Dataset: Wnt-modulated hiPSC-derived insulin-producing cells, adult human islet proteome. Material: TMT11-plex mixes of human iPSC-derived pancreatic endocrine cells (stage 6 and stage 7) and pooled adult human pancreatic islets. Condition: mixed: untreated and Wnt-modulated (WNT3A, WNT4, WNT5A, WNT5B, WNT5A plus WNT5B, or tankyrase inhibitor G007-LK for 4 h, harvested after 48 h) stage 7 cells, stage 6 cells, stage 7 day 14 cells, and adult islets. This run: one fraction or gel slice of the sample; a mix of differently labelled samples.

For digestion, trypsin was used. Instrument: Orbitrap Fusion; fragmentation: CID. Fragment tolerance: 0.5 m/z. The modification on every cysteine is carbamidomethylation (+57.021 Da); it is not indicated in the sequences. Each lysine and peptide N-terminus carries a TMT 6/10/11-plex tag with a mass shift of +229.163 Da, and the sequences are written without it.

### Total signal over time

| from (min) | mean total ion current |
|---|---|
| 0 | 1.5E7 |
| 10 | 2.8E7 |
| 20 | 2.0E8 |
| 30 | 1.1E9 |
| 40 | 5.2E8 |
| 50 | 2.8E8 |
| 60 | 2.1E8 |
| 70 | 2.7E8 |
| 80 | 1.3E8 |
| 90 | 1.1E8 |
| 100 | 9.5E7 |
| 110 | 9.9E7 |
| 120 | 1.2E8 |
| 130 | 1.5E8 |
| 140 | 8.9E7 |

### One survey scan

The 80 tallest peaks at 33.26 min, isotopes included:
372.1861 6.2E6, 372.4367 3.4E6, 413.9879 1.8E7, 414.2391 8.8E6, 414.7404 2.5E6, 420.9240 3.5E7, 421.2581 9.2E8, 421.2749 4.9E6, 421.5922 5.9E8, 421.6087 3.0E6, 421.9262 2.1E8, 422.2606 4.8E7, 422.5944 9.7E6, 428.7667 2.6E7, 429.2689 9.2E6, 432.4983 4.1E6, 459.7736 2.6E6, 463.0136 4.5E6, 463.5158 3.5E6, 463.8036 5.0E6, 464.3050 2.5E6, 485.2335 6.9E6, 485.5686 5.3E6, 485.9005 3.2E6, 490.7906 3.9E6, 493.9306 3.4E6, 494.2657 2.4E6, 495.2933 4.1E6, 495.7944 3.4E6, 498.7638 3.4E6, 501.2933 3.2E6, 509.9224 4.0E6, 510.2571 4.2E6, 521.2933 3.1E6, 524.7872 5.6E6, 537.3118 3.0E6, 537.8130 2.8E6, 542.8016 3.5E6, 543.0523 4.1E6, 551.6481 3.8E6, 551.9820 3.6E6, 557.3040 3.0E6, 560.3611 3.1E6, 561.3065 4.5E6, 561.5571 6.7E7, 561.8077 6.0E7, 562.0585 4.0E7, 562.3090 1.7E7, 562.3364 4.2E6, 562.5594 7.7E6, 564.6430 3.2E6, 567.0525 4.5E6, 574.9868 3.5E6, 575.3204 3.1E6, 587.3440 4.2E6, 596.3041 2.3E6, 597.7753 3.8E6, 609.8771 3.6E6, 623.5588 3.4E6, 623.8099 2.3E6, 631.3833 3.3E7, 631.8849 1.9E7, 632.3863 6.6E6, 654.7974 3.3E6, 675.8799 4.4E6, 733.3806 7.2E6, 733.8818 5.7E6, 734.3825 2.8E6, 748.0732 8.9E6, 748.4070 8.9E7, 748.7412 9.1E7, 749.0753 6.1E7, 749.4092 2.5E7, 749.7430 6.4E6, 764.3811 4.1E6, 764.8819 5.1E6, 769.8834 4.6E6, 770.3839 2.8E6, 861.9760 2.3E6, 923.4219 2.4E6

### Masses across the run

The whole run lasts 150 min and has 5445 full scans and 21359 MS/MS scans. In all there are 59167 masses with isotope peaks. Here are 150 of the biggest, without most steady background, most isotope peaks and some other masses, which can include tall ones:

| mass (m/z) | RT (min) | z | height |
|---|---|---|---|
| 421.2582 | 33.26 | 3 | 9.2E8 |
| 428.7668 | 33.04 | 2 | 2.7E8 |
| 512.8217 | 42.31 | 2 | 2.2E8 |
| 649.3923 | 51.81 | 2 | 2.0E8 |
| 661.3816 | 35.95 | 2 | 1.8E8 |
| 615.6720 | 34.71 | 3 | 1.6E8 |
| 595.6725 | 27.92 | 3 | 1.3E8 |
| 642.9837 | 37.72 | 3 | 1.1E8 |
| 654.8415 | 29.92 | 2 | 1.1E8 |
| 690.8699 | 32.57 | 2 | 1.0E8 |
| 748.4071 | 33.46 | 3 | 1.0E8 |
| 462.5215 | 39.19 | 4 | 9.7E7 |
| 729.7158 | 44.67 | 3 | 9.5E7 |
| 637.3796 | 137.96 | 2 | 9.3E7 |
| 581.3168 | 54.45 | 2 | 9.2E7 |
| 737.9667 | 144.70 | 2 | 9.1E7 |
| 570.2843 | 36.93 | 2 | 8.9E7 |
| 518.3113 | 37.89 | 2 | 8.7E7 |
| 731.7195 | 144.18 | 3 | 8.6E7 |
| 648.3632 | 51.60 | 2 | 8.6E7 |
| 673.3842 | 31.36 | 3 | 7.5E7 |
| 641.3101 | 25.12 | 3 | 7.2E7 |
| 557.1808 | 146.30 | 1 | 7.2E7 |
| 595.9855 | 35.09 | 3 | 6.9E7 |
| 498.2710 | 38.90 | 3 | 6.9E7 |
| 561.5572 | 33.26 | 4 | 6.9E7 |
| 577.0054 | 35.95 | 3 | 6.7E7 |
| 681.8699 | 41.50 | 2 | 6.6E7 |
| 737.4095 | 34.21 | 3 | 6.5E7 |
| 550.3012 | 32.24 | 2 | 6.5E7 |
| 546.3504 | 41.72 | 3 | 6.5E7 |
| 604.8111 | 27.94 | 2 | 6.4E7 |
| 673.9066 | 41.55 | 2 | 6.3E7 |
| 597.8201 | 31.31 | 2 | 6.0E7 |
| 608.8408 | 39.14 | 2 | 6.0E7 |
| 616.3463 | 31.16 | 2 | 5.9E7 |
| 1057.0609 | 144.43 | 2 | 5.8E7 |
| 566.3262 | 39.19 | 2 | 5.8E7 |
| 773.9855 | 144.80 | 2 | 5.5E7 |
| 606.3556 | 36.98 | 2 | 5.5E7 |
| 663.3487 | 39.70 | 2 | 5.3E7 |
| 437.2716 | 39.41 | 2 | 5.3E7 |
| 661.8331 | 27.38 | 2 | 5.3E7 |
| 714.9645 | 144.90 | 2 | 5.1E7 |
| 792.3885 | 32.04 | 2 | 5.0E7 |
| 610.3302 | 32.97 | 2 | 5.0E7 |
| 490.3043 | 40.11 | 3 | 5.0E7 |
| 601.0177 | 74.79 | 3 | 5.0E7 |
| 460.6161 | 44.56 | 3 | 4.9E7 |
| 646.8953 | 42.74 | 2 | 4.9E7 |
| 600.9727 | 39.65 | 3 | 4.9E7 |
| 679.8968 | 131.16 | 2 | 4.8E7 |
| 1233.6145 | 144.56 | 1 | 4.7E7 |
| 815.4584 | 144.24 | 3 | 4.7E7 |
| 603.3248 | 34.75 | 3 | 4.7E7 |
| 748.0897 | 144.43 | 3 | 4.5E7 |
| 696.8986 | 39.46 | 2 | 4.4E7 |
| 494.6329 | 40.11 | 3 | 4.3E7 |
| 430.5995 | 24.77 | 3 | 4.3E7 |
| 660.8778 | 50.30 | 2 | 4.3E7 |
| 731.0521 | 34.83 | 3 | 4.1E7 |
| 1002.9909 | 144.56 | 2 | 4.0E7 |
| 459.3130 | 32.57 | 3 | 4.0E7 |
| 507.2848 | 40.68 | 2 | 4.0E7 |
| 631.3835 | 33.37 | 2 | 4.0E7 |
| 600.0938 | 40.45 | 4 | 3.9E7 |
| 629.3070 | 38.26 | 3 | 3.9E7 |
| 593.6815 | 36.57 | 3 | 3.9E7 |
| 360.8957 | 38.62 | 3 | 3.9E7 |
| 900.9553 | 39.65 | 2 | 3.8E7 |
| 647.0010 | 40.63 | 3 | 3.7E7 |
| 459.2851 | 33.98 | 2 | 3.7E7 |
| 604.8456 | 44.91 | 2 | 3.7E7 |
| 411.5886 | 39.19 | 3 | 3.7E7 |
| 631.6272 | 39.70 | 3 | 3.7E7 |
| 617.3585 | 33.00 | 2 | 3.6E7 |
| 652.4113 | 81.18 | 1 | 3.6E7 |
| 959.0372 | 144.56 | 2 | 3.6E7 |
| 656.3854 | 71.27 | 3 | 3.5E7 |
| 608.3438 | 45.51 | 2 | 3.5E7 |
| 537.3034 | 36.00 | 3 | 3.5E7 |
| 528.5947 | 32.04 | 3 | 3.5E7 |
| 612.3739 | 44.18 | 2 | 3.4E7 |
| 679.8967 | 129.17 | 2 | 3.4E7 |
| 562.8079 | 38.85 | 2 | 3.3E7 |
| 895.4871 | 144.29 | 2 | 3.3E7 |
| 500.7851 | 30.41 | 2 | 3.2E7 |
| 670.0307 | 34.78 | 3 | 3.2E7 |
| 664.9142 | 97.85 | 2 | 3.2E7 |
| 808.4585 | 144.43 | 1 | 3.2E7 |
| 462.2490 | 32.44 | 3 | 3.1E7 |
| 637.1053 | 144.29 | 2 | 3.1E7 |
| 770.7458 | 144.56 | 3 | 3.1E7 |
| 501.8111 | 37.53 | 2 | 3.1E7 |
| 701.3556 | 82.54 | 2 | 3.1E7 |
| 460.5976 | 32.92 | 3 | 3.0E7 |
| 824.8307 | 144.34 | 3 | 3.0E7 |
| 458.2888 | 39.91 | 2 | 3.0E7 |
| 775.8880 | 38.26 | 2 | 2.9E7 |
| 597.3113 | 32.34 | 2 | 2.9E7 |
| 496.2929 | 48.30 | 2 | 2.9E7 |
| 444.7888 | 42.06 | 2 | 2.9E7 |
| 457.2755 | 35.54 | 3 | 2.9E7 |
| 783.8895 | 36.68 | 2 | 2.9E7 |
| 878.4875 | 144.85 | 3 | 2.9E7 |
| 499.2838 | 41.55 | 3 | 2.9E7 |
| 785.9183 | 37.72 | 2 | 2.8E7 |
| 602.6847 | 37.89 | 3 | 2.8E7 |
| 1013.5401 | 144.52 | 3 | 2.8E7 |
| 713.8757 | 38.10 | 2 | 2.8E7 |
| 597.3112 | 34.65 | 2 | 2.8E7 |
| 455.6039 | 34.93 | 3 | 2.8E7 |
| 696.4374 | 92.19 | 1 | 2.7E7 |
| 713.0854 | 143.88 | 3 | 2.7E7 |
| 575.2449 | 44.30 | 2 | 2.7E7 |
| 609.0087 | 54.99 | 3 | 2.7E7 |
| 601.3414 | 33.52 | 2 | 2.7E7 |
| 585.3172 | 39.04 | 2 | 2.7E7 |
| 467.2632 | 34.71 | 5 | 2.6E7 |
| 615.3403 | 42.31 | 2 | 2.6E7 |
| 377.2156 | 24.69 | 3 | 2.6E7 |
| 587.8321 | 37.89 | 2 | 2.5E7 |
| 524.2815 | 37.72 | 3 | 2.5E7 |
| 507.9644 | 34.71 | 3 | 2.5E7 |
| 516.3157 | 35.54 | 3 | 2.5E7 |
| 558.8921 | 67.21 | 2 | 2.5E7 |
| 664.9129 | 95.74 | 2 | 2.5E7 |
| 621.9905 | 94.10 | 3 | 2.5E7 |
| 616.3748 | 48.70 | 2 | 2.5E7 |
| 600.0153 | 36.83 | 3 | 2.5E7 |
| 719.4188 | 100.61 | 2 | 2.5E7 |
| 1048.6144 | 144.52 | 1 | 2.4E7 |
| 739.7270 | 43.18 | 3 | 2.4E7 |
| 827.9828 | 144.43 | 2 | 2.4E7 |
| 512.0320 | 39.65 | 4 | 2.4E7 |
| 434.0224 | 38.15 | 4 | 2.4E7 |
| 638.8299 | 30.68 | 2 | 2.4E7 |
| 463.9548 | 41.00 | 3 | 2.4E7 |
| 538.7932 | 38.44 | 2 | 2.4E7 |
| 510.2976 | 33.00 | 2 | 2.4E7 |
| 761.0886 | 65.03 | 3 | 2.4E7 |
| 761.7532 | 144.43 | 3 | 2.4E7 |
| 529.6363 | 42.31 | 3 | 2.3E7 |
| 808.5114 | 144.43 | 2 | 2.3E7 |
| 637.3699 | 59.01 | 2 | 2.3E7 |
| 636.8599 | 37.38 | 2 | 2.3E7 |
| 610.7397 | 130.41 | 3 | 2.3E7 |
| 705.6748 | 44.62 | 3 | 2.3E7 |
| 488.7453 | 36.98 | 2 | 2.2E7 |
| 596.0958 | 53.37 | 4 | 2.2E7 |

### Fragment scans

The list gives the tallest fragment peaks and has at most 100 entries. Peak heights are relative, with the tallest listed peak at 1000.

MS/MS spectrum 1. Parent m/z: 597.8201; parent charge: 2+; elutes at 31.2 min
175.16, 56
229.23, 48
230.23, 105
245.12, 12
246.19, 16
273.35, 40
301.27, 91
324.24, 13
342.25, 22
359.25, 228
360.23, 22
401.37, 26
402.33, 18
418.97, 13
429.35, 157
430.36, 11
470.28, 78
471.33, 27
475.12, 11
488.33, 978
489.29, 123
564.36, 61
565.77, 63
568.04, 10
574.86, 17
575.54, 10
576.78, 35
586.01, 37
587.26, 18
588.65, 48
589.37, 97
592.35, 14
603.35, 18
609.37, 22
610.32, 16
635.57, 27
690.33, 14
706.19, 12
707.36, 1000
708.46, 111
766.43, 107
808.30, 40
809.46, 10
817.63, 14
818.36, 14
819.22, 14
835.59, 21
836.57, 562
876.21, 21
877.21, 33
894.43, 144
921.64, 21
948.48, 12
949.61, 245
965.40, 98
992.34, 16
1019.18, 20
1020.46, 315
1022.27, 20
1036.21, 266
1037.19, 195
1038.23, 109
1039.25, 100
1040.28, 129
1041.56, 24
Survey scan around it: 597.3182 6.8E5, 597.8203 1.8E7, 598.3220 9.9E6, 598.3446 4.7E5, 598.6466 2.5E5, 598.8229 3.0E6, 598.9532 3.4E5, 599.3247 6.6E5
Fragment assignments: 175.16 y_1 | 246.19 y_2 | 359.25 y_3 | 488.33 y_4 | 766.43 y_6 | 894.43 y_7 | 301.27 b_1 | 429.35 b_2 | 707.36 b_4 | 836.57 b_5 | 949.61 b_6 | 1020.46 b_7 | 229.23 y_2-NH3 | 342.25 y_3-NH3 | 470.28 y_4-H2O | 273.35 a_1 | 401.37 a_2 | 564.36 a_3 | 360.23 y_3 M+1 | 430.36 b_2 M+1 | 489.29 y_4 M+1 | 708.46 b_4 M+1
Call: AQYDELAR
Reliability: near certain

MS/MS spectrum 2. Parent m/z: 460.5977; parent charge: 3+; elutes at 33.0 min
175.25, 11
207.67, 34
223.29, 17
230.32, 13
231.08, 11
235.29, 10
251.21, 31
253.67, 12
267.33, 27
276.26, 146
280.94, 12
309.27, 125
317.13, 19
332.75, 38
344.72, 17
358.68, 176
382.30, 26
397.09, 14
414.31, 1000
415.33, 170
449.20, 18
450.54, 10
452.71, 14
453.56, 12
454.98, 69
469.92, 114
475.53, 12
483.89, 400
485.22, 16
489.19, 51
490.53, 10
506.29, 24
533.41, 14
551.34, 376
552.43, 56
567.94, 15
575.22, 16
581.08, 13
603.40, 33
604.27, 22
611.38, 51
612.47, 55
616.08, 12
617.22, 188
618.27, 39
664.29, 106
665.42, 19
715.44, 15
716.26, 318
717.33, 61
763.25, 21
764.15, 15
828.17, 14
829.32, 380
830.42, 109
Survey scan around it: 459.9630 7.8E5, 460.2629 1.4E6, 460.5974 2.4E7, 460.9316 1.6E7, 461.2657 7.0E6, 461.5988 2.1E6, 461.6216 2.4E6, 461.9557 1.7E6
Fragment assignments: 414.31 y_4 | 207.67 y_4++ | 551.34 y_5 | 276.26 y_5++ | 664.29 y_6 | 332.75 y_6++ | 763.25 y_7 | 382.30 y_7++ | 489.19 b_2 | 617.22 b_3 | 309.27 b_3++ | 716.26 b_4 | 358.68 b_4++ | 829.32 b_5 | 483.89 b_6++ | 603.40 b_9++ | 552.43 y_5 M+1 | 618.27 b_3 M+1 | 665.42 y_6 M+1 | 717.33 b_4 M+1 | 830.42 b_5 M+1
Call: QMQVLHPAAR
Reliability: near certain

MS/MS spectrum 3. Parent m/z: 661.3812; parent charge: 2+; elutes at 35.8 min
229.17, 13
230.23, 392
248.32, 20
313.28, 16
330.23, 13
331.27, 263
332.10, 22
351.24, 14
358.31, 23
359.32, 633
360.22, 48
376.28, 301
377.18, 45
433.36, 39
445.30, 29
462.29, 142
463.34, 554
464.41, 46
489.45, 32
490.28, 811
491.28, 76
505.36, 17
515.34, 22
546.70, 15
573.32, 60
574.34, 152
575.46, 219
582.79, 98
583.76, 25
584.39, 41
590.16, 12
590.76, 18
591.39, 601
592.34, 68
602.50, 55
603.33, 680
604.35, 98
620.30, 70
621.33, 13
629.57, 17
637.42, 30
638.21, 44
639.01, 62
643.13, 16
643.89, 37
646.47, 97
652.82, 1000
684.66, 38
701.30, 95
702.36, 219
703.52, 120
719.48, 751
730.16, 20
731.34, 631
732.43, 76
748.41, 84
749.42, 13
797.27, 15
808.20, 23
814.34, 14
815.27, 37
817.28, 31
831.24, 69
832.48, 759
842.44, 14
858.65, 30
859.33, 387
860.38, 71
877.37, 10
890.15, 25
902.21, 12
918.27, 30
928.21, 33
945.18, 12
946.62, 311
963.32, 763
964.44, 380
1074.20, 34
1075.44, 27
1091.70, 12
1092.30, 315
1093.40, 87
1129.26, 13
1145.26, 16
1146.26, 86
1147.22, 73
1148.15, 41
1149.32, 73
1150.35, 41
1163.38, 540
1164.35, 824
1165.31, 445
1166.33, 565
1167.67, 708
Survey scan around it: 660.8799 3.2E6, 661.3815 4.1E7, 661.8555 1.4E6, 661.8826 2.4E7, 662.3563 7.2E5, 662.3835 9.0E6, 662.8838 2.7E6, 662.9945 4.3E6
Fragment assignments: 376.28 y_1 | 463.34 y_2 | 591.39 y_3 | 719.48 y_4 | 832.48 y_5 | 359.32 b_1 | 490.28 b_2 | 603.33 b_3 | 731.34 b_4 | 859.33 b_5 | 946.62 b_6 | 358.31 y_1-H2O | 445.30 y_2-H2O | 573.32 y_3-H2O | 574.34 y_3-NH3 | 702.36 y_4-NH3 | 331.27 a_1 | 462.29 a_2 | 575.46 a_3 | 377.18 y_1 M+1 | 464.41 y_2 M+1 | 491.28 b_2 M+1 | 592.34 y_3 M+1 | 604.35 b_3 M+1 | 703.52 y_4-NH3 M+1 | 732.43 b_4 M+1 | 860.38 b_5 M+1
Call: EMLQQSK
Reliability: near certain

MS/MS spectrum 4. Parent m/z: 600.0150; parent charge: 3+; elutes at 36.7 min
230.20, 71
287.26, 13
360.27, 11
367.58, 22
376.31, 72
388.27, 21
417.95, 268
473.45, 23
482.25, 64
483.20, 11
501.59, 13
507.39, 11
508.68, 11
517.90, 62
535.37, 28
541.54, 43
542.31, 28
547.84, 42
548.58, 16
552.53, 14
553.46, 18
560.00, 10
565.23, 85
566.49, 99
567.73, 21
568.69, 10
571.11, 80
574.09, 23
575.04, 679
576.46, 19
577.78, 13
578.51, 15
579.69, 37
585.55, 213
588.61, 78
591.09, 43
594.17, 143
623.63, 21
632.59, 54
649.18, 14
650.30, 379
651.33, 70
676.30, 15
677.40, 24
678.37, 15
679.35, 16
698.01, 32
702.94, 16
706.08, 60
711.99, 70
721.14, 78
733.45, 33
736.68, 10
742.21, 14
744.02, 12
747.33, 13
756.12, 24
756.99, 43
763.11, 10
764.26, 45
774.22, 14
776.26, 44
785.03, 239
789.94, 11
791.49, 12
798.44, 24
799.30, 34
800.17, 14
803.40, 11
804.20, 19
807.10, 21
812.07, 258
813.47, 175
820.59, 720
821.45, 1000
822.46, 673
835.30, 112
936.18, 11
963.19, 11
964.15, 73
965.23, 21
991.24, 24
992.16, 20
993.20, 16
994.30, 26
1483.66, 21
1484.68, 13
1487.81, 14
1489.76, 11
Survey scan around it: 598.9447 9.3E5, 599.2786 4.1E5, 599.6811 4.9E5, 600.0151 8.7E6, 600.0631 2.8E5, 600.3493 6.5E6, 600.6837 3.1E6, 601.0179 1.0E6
Fragment assignments: 376.31 y_1 | 733.45 y_2 | 482.25 y_4++ | 517.90 y_5++ | 575.04 y_6++ | 632.59 y_7++ | 706.08 y_8++ | 388.27 b_2 | 535.37 b_3 | 650.30 b_4 | 764.26 b_5 | 835.30 b_6 | 711.99 b_9++ | 417.95 y_3++ or b_6++ | 594.17 precursor-H2O+++ | 651.33 b_4 M+1
Call: GTFDNAETKK
Reliability: near certain

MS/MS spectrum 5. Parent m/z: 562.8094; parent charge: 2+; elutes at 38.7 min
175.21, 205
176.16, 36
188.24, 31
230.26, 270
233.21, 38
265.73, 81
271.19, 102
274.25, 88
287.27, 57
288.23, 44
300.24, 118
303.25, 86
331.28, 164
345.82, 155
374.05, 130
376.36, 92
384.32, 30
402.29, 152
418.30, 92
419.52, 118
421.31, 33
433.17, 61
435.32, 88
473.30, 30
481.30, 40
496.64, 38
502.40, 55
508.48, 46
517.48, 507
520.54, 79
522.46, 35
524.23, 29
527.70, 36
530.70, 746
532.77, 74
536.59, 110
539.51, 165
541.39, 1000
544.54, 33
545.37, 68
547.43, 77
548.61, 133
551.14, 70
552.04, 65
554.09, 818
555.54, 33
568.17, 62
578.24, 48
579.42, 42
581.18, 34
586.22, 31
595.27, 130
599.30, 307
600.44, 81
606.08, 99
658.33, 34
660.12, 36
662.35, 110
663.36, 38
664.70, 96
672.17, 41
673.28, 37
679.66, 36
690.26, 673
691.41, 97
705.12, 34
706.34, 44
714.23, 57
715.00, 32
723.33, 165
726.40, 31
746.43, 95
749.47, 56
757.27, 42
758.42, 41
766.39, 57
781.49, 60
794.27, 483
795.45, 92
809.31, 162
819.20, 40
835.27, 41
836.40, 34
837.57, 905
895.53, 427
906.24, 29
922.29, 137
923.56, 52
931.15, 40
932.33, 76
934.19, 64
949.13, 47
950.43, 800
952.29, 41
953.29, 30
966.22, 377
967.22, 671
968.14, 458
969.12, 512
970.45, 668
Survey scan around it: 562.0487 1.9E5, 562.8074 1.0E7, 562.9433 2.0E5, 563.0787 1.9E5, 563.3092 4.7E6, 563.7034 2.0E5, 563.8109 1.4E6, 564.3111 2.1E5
Fragment assignments: 175.21 y_1 | 435.32 y_3 | 595.27 y_4 | 723.33 y_5 | 794.27 y_6 | 331.28 b_1 | 402.29 b_2 | 690.26 b_4 | 837.57 b_5 | 950.43 b_6 | 271.19 y_2-NH3 | 418.30 y_3-NH3 | 706.34 y_5-NH3 | 384.32 b_2-H2O | 303.25 a_1 | 502.40 a_3 | 554.09 precursor-H2O++ | 691.41 b_4 M+1 | 795.45 y_6 M+1
Call: TAQCFLR
Reliability: near certain

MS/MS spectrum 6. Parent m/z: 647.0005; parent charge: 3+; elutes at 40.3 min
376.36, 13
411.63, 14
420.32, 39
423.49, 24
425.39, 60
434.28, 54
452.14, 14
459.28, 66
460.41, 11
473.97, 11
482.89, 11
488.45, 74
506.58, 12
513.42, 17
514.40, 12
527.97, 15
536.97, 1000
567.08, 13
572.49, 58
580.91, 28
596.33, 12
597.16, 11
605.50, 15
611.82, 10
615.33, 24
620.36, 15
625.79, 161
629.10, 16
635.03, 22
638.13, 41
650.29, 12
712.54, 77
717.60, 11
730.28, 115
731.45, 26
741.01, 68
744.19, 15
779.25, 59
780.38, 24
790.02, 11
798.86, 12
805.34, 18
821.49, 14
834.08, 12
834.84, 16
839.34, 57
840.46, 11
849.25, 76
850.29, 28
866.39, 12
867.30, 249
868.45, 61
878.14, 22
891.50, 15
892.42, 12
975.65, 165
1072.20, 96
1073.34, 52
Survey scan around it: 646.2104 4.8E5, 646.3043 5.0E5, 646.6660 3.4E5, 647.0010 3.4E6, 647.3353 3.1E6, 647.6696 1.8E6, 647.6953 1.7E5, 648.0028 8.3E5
Fragment assignments: 779.25 y_7 | 878.14 y_8 | 975.65 y_9 | 1072.20 y_10 | 536.97 y_10++ | 741.01 y_14++ | 459.28 b_2 | 730.28 b_5 | 867.30 b_6 | 434.28 b_6++ | 580.91 b_9++ | 849.25 b_6-H2O | 839.34 a_6 | 460.41 b_2 M+1 | 731.45 b_5 M+1 | 780.38 y_7 M+1 | 868.45 b_6 M+1 | 1073.34 y_10 M+1
Call: NDIASHPPVEGSYAPR
Reliability: near certain

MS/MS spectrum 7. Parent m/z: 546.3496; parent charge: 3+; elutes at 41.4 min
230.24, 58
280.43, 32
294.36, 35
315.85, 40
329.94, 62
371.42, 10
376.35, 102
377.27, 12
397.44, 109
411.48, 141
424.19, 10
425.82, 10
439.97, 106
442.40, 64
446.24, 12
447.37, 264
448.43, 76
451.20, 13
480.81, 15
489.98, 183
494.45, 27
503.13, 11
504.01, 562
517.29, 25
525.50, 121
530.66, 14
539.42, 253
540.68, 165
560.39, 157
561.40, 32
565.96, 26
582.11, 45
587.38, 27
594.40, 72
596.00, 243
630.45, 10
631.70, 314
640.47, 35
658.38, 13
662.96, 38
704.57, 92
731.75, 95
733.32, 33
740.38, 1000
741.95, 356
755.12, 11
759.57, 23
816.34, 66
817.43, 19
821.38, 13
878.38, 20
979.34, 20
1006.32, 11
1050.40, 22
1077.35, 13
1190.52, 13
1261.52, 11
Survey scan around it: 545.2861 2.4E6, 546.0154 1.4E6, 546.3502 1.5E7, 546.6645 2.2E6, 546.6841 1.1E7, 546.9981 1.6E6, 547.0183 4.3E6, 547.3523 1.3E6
Fragment assignments: 376.35 y_1 | 447.37 y_2 | 560.39 y_3 | 759.57 y_5 | 294.36 b_1++ | 329.94 b_2++ | 411.48 b_3++ | 439.97 b_4++ | 504.01 b_5++ | 539.42 b_6++ | 596.00 b_7++ | 631.70 b_8++ | 640.47 b_2-H2O | 540.68 precursor-H2O+++ | 377.27 y_1 M+1 | 448.43 y_2 M+1 | 561.40 y_3 M+1
Call: KAYGQALAK
Reliability: near certain

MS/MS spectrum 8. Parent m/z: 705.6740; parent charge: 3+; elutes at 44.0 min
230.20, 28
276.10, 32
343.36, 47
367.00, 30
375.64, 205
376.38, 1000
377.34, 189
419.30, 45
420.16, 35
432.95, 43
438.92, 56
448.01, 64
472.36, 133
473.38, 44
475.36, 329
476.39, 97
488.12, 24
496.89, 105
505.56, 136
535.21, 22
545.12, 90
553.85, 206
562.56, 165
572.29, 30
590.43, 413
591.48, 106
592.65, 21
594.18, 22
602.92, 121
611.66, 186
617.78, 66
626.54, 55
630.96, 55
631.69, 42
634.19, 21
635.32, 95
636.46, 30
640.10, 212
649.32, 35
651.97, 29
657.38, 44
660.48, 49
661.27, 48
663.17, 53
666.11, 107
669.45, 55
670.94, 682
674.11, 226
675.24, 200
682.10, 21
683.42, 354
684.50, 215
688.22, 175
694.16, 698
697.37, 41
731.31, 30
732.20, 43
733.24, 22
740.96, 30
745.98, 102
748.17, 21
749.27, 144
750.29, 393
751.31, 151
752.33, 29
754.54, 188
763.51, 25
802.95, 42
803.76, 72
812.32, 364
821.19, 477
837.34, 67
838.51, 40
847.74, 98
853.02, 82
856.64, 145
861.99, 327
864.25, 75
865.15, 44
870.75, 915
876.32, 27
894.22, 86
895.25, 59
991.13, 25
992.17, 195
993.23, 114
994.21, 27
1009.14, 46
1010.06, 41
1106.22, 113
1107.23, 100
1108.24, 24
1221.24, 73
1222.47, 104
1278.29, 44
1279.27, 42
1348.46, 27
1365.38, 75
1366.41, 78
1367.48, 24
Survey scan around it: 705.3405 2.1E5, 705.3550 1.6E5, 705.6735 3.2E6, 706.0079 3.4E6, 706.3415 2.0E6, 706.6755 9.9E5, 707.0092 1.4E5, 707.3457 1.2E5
Fragment assignments: 376.38 y_1 | 475.36 y_2 | 590.43 y_3 | 750.29 y_4 | 837.34 y_5 | 894.22 y_6 | 505.56 y_7++ | 562.56 y_8++ | 626.54 y_9++ | 740.96 y_11++ | 343.36 b_1 | 472.36 b_2 | 635.32 b_3 | 749.27 b_4 | 611.66 b_8++ | 640.10 b_9++ | 683.42 b_10++ | 763.51 b_11++ | 821.19 b_12++ | 870.75 b_13++ | 754.54 b_11-H2O++ | 375.64 y_4++ or b_4++ | 377.34 y_1 M+1 | 473.38 b_2 M+1 | 476.39 y_2 M+1 | 591.48 y_3 M+1 | 636.46 b_3 M+1 | 751.31 y_4 M+1 | 838.51 y_5 M+1 | 895.25 y_6 M+1
Call: IEYNDQNDGSCDVK
Reliability: near certain

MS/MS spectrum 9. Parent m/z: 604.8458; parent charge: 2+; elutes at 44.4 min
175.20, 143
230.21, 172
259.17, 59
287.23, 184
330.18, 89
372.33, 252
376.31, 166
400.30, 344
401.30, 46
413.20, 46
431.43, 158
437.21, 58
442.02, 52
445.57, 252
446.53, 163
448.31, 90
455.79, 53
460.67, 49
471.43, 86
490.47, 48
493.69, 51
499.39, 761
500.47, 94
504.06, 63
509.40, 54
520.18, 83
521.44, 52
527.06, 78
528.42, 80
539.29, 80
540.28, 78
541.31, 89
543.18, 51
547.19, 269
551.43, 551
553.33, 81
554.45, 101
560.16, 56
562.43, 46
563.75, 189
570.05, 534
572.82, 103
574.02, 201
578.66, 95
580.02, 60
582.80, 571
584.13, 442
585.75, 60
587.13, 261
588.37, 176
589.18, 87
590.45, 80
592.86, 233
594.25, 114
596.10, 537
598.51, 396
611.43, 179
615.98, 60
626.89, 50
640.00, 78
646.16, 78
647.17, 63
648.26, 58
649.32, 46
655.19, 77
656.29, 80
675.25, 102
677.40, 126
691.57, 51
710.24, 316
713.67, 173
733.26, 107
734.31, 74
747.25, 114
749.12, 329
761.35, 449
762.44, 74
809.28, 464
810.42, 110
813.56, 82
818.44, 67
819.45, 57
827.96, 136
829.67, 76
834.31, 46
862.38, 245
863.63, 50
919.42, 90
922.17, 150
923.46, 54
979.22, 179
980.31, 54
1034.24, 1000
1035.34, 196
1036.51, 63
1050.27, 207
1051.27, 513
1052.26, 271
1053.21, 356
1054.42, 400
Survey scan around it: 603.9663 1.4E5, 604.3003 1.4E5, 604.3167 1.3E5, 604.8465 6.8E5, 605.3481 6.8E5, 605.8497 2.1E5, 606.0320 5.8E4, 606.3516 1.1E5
Fragment assignments: 175.20 y_1 | 448.31 y_4 | 710.24 y_6 | 809.28 y_7 | 287.23 b_1 | 400.30 b_2 | 499.39 b_3 | 598.51 b_4 | 761.35 b_5 | 862.38 b_6 | 919.42 b_7 | 1034.24 b_8 | 259.17 a_1 | 471.43 a_3 | 596.10 precursor-H2O++ | 401.30 b_2 M+1 | 500.47 b_3 M+1 | 762.44 b_5 M+1 | 810.42 y_7 M+1 | 1035.34 b_8 M+1
Call: GIVVYTGDR
Reliability: near certain

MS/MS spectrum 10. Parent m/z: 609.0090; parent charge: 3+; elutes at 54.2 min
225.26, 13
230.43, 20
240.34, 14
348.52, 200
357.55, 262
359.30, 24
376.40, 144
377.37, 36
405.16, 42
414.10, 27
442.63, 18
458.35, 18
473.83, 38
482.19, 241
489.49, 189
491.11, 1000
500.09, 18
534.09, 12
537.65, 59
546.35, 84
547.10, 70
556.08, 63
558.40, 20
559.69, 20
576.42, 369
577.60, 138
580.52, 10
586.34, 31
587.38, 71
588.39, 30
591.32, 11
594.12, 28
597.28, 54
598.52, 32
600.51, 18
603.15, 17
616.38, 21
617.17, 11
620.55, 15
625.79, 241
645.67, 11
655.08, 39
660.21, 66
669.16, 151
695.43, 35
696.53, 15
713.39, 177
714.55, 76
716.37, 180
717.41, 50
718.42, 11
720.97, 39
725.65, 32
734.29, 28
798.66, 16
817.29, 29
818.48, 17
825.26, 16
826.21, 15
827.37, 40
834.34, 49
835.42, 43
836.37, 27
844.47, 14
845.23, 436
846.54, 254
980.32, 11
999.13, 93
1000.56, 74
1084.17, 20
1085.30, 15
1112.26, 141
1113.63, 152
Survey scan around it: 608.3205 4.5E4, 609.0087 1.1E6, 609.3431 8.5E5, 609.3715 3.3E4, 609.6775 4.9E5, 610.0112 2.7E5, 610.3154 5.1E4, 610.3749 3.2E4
Fragment assignments: 376.40 y_1 | 489.49 y_2 | 576.42 y_3 | 713.39 y_4 | 357.55 y_4++ | 491.11 y_7++ | 587.38 b_3 | 716.37 b_4 | 845.23 b_5 | 625.79 b_9++ | 669.16 b_10++ | 695.43 y_4-H2O | 546.35 y_8-H2O++ | 827.37 b_5-H2O | 616.38 b_9-H2O++ | 482.19 y_7-H2O++ or y_7-NH3++ | 377.37 y_1 M+1 | 577.60 y_3 M+1 | 588.39 b_3 M+1 | 696.53 y_4-H2O M+1 | 714.55 y_4 M+1 | 717.41 b_4 M+1
Call: EVEEEPGIHSLK
Reliability: near certain

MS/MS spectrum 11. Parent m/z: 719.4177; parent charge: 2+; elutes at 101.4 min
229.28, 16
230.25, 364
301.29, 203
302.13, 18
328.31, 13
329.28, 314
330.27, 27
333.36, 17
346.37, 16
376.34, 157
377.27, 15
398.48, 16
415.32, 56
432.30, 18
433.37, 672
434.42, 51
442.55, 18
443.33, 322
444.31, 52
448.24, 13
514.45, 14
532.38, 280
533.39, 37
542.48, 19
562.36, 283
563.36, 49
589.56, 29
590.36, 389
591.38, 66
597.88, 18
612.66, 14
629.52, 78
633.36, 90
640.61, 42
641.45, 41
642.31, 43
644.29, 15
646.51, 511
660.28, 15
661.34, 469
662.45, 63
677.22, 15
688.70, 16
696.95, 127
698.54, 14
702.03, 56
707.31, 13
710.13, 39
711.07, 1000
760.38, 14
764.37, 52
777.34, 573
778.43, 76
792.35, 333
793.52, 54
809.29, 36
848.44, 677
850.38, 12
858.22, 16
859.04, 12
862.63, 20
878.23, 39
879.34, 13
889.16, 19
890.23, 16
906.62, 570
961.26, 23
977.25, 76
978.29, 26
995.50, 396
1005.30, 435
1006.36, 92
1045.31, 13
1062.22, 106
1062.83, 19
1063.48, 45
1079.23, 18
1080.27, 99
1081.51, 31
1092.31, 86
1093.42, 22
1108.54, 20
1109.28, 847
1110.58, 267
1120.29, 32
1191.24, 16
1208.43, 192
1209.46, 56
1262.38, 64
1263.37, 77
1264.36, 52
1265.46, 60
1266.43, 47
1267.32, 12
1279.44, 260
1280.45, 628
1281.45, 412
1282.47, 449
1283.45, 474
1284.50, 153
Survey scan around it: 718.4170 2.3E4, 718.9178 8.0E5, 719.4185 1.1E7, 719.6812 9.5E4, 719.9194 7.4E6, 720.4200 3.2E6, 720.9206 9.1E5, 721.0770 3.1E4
Fragment assignments: 376.34 y_1 | 433.37 y_2 | 532.38 y_3 | 646.51 y_4 | 777.34 y_5 | 848.44 y_6 | 995.50 y_7 | 1109.28 y_8 | 329.28 b_1 | 443.33 b_2 | 590.36 b_3 | 661.34 b_4 | 792.35 b_5 | 906.62 b_6 | 1005.30 b_7 | 301.29 a_1 | 562.36 a_3 | 633.36 a_4 | 764.37 a_5 | 377.27 y_1 M+1 | 434.42 y_2 M+1 | 444.31 b_2 M+1 | 533.39 y_3 M+1 | 591.38 b_3 M+1 | 662.45 b_4 M+1 | 778.43 y_5 M+1 | 793.52 b_5 M+1 | 1006.36 b_7 M+1
Call: VNFAMNVGK
Reliability: near certain

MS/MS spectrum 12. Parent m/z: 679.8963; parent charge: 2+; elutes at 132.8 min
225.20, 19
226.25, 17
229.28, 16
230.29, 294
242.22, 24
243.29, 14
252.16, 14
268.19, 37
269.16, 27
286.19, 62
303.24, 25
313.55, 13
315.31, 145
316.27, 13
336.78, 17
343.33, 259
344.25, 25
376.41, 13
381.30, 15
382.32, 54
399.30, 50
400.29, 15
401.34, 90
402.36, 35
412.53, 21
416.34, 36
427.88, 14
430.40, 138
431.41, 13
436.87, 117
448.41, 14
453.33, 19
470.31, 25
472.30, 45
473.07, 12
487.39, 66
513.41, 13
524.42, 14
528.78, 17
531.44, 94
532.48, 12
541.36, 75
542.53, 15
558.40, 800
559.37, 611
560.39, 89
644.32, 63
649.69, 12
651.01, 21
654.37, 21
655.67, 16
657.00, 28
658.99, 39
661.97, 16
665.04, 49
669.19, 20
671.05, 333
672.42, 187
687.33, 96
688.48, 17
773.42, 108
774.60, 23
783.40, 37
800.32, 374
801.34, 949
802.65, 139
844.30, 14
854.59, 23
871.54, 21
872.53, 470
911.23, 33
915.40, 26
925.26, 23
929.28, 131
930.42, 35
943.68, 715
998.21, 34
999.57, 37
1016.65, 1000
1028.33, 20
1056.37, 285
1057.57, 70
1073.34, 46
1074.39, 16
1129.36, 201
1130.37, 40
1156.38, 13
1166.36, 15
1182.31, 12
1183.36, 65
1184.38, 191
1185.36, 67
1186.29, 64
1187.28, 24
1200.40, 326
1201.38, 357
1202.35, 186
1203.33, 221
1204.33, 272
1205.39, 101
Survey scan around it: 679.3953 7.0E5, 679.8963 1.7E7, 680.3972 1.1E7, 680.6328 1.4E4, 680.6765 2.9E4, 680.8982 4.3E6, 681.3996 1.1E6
Fragment assignments: 303.24 y_2 | 416.34 y_3 | 487.39 y_4 | 558.40 y_5 | 687.33 y_6 | 800.32 y_7 | 929.28 y_8 | 1016.65 y_9 | 343.33 b_1 | 430.40 b_2 | 672.42 b_4 | 801.34 b_5 | 872.53 b_6 | 943.68 b_7 | 286.19 y_2-NH3 | 399.30 y_3-NH3 | 470.31 y_4-NH3 | 999.57 y_9-NH3 | 654.37 b_4-H2O | 854.59 b_6-H2O | 315.31 a_1 | 531.44 a_3 | 644.32 a_4 | 773.42 a_5 | 671.05 precursor-H2O++ | 400.29 y_3-NH3 M+1 | 431.41 b_2 M+1 | 688.48 y_6 M+1 | 930.42 y_8 M+1
Call: LSELEAALQR
Reliability: near certain

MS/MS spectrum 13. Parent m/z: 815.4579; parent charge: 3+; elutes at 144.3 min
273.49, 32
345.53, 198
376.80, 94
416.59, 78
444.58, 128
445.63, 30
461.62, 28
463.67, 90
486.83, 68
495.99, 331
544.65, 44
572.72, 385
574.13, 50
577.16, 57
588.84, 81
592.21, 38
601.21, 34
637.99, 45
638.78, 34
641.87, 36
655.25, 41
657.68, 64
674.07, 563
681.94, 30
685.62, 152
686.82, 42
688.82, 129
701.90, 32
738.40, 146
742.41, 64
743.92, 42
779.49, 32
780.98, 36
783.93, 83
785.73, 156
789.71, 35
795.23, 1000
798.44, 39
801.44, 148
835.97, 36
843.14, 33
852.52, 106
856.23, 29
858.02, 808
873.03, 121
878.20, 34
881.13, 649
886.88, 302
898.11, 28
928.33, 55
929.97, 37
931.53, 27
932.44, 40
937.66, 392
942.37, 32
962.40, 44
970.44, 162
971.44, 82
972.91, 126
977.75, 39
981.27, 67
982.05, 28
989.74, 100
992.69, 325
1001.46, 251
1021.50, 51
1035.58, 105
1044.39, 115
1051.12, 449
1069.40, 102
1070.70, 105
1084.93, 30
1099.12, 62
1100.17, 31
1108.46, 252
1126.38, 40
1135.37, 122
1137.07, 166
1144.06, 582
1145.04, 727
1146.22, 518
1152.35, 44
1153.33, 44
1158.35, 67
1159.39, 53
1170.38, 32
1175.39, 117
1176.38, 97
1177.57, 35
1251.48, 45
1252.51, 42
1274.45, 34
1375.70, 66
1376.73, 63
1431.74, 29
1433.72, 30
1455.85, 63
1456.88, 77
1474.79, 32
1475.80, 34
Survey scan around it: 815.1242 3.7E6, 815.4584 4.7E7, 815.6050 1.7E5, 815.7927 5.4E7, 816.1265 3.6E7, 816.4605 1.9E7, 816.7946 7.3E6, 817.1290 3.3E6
Fragment assignments: 463.67 y_2 | 989.74 y_6 | 688.82 y_10++ | 738.40 y_11++ | 1001.46 y_16++ | 345.53 b_1 | 444.58 b_2 | 572.72 b_3 | 685.62 b_4 | 886.88 b_14++ | 972.91 y_6-NH3 | 785.73 y_12-H2O++ | 416.59 a_2 | 544.65 a_3 | 686.82 b_4 M+1
Call: DVQIGDIVTVGECRPLSK
Reliability: near certain

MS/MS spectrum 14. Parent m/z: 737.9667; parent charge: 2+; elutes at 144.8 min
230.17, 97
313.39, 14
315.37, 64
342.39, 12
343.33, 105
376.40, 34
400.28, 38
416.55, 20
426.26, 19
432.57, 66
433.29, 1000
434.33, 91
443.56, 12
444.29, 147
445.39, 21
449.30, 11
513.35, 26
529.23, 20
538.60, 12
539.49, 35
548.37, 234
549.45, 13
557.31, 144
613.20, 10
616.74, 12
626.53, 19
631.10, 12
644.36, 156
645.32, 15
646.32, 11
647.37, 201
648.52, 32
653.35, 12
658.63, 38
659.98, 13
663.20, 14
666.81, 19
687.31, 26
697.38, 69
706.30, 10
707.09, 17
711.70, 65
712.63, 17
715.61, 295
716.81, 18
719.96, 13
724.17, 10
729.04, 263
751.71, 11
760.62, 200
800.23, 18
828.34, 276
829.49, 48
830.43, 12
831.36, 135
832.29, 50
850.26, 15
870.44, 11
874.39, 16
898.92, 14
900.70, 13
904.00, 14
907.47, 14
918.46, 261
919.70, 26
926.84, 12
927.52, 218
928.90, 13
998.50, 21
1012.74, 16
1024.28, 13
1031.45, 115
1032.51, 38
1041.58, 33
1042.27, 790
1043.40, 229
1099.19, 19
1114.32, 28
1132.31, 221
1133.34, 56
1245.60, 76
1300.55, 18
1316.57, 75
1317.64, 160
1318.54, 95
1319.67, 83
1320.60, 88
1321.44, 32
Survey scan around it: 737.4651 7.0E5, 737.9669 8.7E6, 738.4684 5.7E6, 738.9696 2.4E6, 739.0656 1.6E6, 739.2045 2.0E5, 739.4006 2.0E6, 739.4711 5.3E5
Fragment assignments: 376.40 y_1 | 433.29 y_2 | 548.37 y_3 | 647.37 y_4 | 760.62 y_5 | 831.36 y_6 | 918.46 y_7 | 1031.45 y_8 | 343.33 b_1 | 444.29 b_2 | 557.31 b_3 | 644.36 b_4 | 715.61 b_5 | 828.34 b_6 | 927.52 b_7 | 1042.27 b_8 | 539.49 b_3-H2O | 697.38 b_5-H2O | 315.37 a_1 | 687.31 a_5 | 729.04 precursor-H2O++ | 434.33 y_2 M+1 | 445.39 b_2 M+1 | 549.45 y_3 M+1 | 645.32 b_4 M+1 | 648.52 y_4 M+1 | 829.49 b_6 M+1 | 832.29 y_6 M+1 | 1032.51 y_8 M+1 | 1043.40 b_8 M+1
Call: LTLSALVDGK
Reliability: near certain

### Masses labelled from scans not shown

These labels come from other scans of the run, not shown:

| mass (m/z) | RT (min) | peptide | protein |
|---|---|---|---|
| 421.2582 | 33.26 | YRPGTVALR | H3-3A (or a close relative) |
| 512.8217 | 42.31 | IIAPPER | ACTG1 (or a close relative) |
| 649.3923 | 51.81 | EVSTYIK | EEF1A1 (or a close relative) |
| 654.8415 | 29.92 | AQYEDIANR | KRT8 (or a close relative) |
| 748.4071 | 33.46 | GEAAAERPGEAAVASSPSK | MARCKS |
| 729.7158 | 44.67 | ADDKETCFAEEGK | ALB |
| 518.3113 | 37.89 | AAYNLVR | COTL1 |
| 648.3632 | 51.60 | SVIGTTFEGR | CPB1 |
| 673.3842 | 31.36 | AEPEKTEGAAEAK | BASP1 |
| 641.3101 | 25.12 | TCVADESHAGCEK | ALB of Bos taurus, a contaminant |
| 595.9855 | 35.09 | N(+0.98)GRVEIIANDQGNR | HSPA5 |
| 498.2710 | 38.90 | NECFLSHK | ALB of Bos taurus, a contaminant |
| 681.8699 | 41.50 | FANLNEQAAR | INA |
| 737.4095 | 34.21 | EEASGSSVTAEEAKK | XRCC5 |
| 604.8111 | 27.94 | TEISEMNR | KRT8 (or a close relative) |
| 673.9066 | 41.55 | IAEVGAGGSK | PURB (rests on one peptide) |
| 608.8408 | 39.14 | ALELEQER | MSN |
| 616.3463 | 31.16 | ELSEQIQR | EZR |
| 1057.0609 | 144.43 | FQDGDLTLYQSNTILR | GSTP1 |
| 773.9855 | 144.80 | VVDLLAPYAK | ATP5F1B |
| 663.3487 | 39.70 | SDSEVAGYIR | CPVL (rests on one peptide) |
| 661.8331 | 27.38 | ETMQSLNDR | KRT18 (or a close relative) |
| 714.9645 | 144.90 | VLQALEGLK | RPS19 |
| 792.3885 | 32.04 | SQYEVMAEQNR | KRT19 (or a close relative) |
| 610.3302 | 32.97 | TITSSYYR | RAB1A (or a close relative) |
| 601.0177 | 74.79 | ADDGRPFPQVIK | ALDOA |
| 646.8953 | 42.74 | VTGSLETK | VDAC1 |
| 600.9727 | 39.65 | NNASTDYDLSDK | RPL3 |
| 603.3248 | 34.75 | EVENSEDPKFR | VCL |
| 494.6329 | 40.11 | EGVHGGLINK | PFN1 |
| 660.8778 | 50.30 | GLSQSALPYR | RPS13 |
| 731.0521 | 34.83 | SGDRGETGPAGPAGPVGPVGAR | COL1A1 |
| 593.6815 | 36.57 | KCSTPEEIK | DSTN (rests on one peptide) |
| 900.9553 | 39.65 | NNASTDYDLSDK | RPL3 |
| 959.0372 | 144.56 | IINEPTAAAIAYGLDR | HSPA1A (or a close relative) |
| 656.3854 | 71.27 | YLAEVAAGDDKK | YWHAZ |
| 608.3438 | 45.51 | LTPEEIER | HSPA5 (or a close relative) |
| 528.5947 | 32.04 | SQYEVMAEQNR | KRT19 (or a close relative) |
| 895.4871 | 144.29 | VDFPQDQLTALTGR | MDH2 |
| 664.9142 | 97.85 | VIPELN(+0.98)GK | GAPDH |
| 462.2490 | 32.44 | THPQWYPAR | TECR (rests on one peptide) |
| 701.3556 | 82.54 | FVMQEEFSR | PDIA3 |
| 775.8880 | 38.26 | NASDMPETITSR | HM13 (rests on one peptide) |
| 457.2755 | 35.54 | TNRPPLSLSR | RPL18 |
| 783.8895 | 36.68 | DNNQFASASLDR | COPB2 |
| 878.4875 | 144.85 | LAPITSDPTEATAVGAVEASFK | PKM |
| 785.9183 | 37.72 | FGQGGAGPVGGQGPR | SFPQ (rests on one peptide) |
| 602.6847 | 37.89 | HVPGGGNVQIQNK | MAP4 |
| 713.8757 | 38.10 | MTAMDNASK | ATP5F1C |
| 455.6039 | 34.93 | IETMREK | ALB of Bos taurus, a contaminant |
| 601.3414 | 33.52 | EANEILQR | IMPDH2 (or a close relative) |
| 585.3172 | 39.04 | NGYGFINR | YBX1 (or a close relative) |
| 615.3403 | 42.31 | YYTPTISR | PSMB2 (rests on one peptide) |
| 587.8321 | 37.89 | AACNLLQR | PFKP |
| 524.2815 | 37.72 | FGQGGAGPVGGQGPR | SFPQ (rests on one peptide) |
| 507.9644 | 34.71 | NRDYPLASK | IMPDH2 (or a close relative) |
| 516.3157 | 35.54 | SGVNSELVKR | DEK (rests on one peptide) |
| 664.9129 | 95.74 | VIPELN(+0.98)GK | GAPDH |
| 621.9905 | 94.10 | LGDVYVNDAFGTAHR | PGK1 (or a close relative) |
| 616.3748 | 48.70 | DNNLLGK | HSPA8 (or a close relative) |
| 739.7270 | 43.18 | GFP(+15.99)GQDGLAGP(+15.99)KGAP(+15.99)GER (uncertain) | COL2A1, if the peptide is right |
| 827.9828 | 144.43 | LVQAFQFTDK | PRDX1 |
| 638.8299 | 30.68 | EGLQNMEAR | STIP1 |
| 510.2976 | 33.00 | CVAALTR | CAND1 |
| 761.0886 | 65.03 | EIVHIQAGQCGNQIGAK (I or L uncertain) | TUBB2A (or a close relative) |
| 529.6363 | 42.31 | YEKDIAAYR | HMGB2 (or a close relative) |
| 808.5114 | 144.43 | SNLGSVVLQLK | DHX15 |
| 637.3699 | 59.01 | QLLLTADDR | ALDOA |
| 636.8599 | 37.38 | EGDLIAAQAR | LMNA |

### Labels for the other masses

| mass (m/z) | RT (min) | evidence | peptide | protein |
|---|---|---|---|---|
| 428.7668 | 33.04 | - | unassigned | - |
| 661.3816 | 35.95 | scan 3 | EMLQQSK | HSP90AB1 (or a close relative) |
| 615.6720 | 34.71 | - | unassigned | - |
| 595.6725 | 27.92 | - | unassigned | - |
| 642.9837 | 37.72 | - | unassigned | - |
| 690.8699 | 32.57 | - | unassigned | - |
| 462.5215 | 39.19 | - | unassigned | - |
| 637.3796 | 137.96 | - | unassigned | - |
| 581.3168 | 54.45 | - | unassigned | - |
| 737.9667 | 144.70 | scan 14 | LTLSALVDGK | VDAC2 |
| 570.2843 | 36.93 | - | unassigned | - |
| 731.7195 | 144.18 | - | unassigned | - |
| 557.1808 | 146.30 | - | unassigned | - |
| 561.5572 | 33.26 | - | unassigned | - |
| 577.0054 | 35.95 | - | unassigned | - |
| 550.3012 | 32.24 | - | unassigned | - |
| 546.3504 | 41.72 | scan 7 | KAYGQALAK | TKT |
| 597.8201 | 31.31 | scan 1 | AQYDELAR | KRT18 (or a close relative) |
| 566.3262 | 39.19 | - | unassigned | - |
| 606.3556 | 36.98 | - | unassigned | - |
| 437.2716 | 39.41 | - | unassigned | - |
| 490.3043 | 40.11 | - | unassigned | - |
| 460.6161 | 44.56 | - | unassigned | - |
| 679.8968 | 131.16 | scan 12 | LSELEAALQR | KRT8 (or a close relative) |
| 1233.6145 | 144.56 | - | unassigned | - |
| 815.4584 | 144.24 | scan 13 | DVQIGDIVTVGECRPLSK | RPS11 |
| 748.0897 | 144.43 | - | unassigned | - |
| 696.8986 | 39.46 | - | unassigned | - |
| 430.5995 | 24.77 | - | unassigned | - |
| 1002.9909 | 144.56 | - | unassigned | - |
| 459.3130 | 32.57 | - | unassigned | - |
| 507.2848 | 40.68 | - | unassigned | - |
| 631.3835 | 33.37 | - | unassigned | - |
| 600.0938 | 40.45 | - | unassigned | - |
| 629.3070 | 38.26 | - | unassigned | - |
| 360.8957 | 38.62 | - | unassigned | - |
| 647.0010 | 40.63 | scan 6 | NDIASHPPVEGSYAPR | SND1 |
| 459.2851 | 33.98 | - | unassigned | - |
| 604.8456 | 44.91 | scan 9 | GIVVYTGDR | ATP1A1 |
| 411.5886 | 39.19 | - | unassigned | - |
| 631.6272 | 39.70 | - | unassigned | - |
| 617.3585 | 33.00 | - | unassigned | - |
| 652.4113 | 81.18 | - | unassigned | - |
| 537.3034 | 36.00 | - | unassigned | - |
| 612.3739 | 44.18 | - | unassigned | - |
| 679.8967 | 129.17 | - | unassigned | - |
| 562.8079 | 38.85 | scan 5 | TAQCFLR | PRPF8 |
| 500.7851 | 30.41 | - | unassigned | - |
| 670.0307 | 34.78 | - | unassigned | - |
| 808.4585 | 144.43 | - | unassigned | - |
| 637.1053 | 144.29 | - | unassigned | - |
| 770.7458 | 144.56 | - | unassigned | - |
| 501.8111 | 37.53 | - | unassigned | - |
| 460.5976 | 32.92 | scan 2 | QMQVLHPAAR | CCT4 |
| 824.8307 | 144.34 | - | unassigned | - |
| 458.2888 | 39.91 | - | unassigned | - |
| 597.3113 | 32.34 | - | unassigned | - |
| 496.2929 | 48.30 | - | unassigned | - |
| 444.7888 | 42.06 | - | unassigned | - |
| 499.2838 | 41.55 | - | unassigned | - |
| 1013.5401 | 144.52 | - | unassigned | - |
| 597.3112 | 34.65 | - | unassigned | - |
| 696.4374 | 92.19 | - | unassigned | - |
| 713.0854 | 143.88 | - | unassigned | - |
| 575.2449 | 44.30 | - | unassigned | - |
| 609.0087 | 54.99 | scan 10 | EVEEEPGIHSLK | HYOU1 |
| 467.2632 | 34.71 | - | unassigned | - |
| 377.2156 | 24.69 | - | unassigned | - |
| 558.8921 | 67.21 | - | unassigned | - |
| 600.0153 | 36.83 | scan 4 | GTFDNAETKK | DYNC1H1 |
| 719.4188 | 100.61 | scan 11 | VNFAMNVGK | PKM |
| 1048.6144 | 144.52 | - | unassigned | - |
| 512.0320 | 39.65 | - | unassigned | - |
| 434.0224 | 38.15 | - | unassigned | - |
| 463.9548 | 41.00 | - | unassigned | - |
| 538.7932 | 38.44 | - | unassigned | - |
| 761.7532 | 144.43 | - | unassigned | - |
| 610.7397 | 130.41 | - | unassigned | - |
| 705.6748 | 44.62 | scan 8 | IEYNDQNDGSCDVK | FLNB |
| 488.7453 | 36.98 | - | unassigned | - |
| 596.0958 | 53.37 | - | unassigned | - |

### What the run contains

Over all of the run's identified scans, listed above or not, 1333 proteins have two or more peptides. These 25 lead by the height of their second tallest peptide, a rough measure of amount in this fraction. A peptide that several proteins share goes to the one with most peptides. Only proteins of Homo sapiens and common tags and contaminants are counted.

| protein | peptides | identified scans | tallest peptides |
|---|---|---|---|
| Actin, cytoplasmic 2 (ACTG1, P63261) (or a close relative) | 15 | 40 | 2.2E8 1.4E8 3.9E7 |
| Albumin (ALB, P02768) | 20 | 27 | 1.9E8 9.5E7 2.0E7 |
| Albumin (ALB, P02769, Bos taurus), a common contaminant | 14 | 23 | 7.2E7 6.9E7 4.5E7 |
| Keratin, type II cytoskeletal 8 (KRT8, P05787) | 9 | 26 | 1.1E8 6.4E7 4.8E7 |
| Keratin, type I cytoskeletal 18 (KRT18, P05783) | 10 | 17 | 6.0E7 5.3E7 1.1E7 |
| Endoplasmic reticulum chaperone BiP (HSPA5, P11021) | 9 | 24 | 6.9E7 3.5E7 2.2E7 |
| ATP synthase F(1) complex subunit beta, mitochondrial (ATP5F1B, P06576) | 7 | 12 | 5.5E7 3.4E7 1.7E7 |
| Pyruvate kinase PKM (PKM, P14618) | 6 | 21 | 2.9E7 2.5E7 2.1E6 |
| Inosine-5'-monophosphate dehydrogenase 2 (IMPDH2, P12268) | 6 | 6 | 2.7E7 2.5E7 6.3E6 |
| Tubulin beta-2A chain (TUBB2A, Q13885) (or a close relative) | 8 | 12 | 1.9E8 2.4E7 1.5E6 |
| Fructose-bisphosphate aldolase A (ALDOA, P04075) | 5 | 16 | 5.0E7 2.3E7 2.0E7 |
| Filamin-B (FLNB, O75369) | 15 | 17 | 2.3E7 2.2E7 1.2E7 |
| Hypoxia up-regulated protein 1 (HYOU1, Q9Y4L1) | 3 | 3 | 2.7E7 2.2E7 3.7E5 |
| Cytoplasmic dynein 1 heavy chain 1 (DYNC1H1, Q14204) | 26 | 29 | 2.5E7 2.0E7 1.0E7 |
| Protein disulfide-isomerase A3 (PDIA3, P30101) | 5 | 20 | 3.1E7 2.0E7 2.8E6 |
| Non-selective voltage-gated ion channel VDAC2 (VDAC2, P45880) | 5 | 7 | 9.1E7 2.0E7 5.4E6 |
| Coatomer subunit beta' (COPB2, P35606) | 5 | 5 | 2.9E7 2.0E7 1.7E6 |
| Histone H1.10 (H1-10, Q92522) | 3 | 5 | 2.1E7 2.0E7 4.9E6 |
| Brain acid soluble protein 1 (BASP1, P80723) | 6 | 7 | 7.5E7 1.8E7 3.2E6 |
| Elongation factor 1-alpha 1 (EEF1A1, P68104) (or a close relative) | 5 | 8 | 2.0E8 1.7E7 3.2E5 |
| Creatine kinase B-type (CKB, P12277) | 5 | 5 | 2.2E7 1.7E7 7.3E5 |
| Small ribosomal subunit protein eS19 (RPS19, P39019) | 2 | 2 | 5.1E7 1.7E7 |
| Clathrin heavy chain 1 (CLTC, Q00610) | 8 | 11 | 2.1E7 1.6E7 2.0E6 |
| X-ray repair cross-complementing protein 5 (XRCC5, P13010) | 10 | 10 | 6.5E7 1.6E7 1.9E6 |
| Heterogeneous nuclear ribonucleoprotein M (HNRNPM, P52272) | 8 | 10 | 1.8E7 1.6E7 1.2E7 |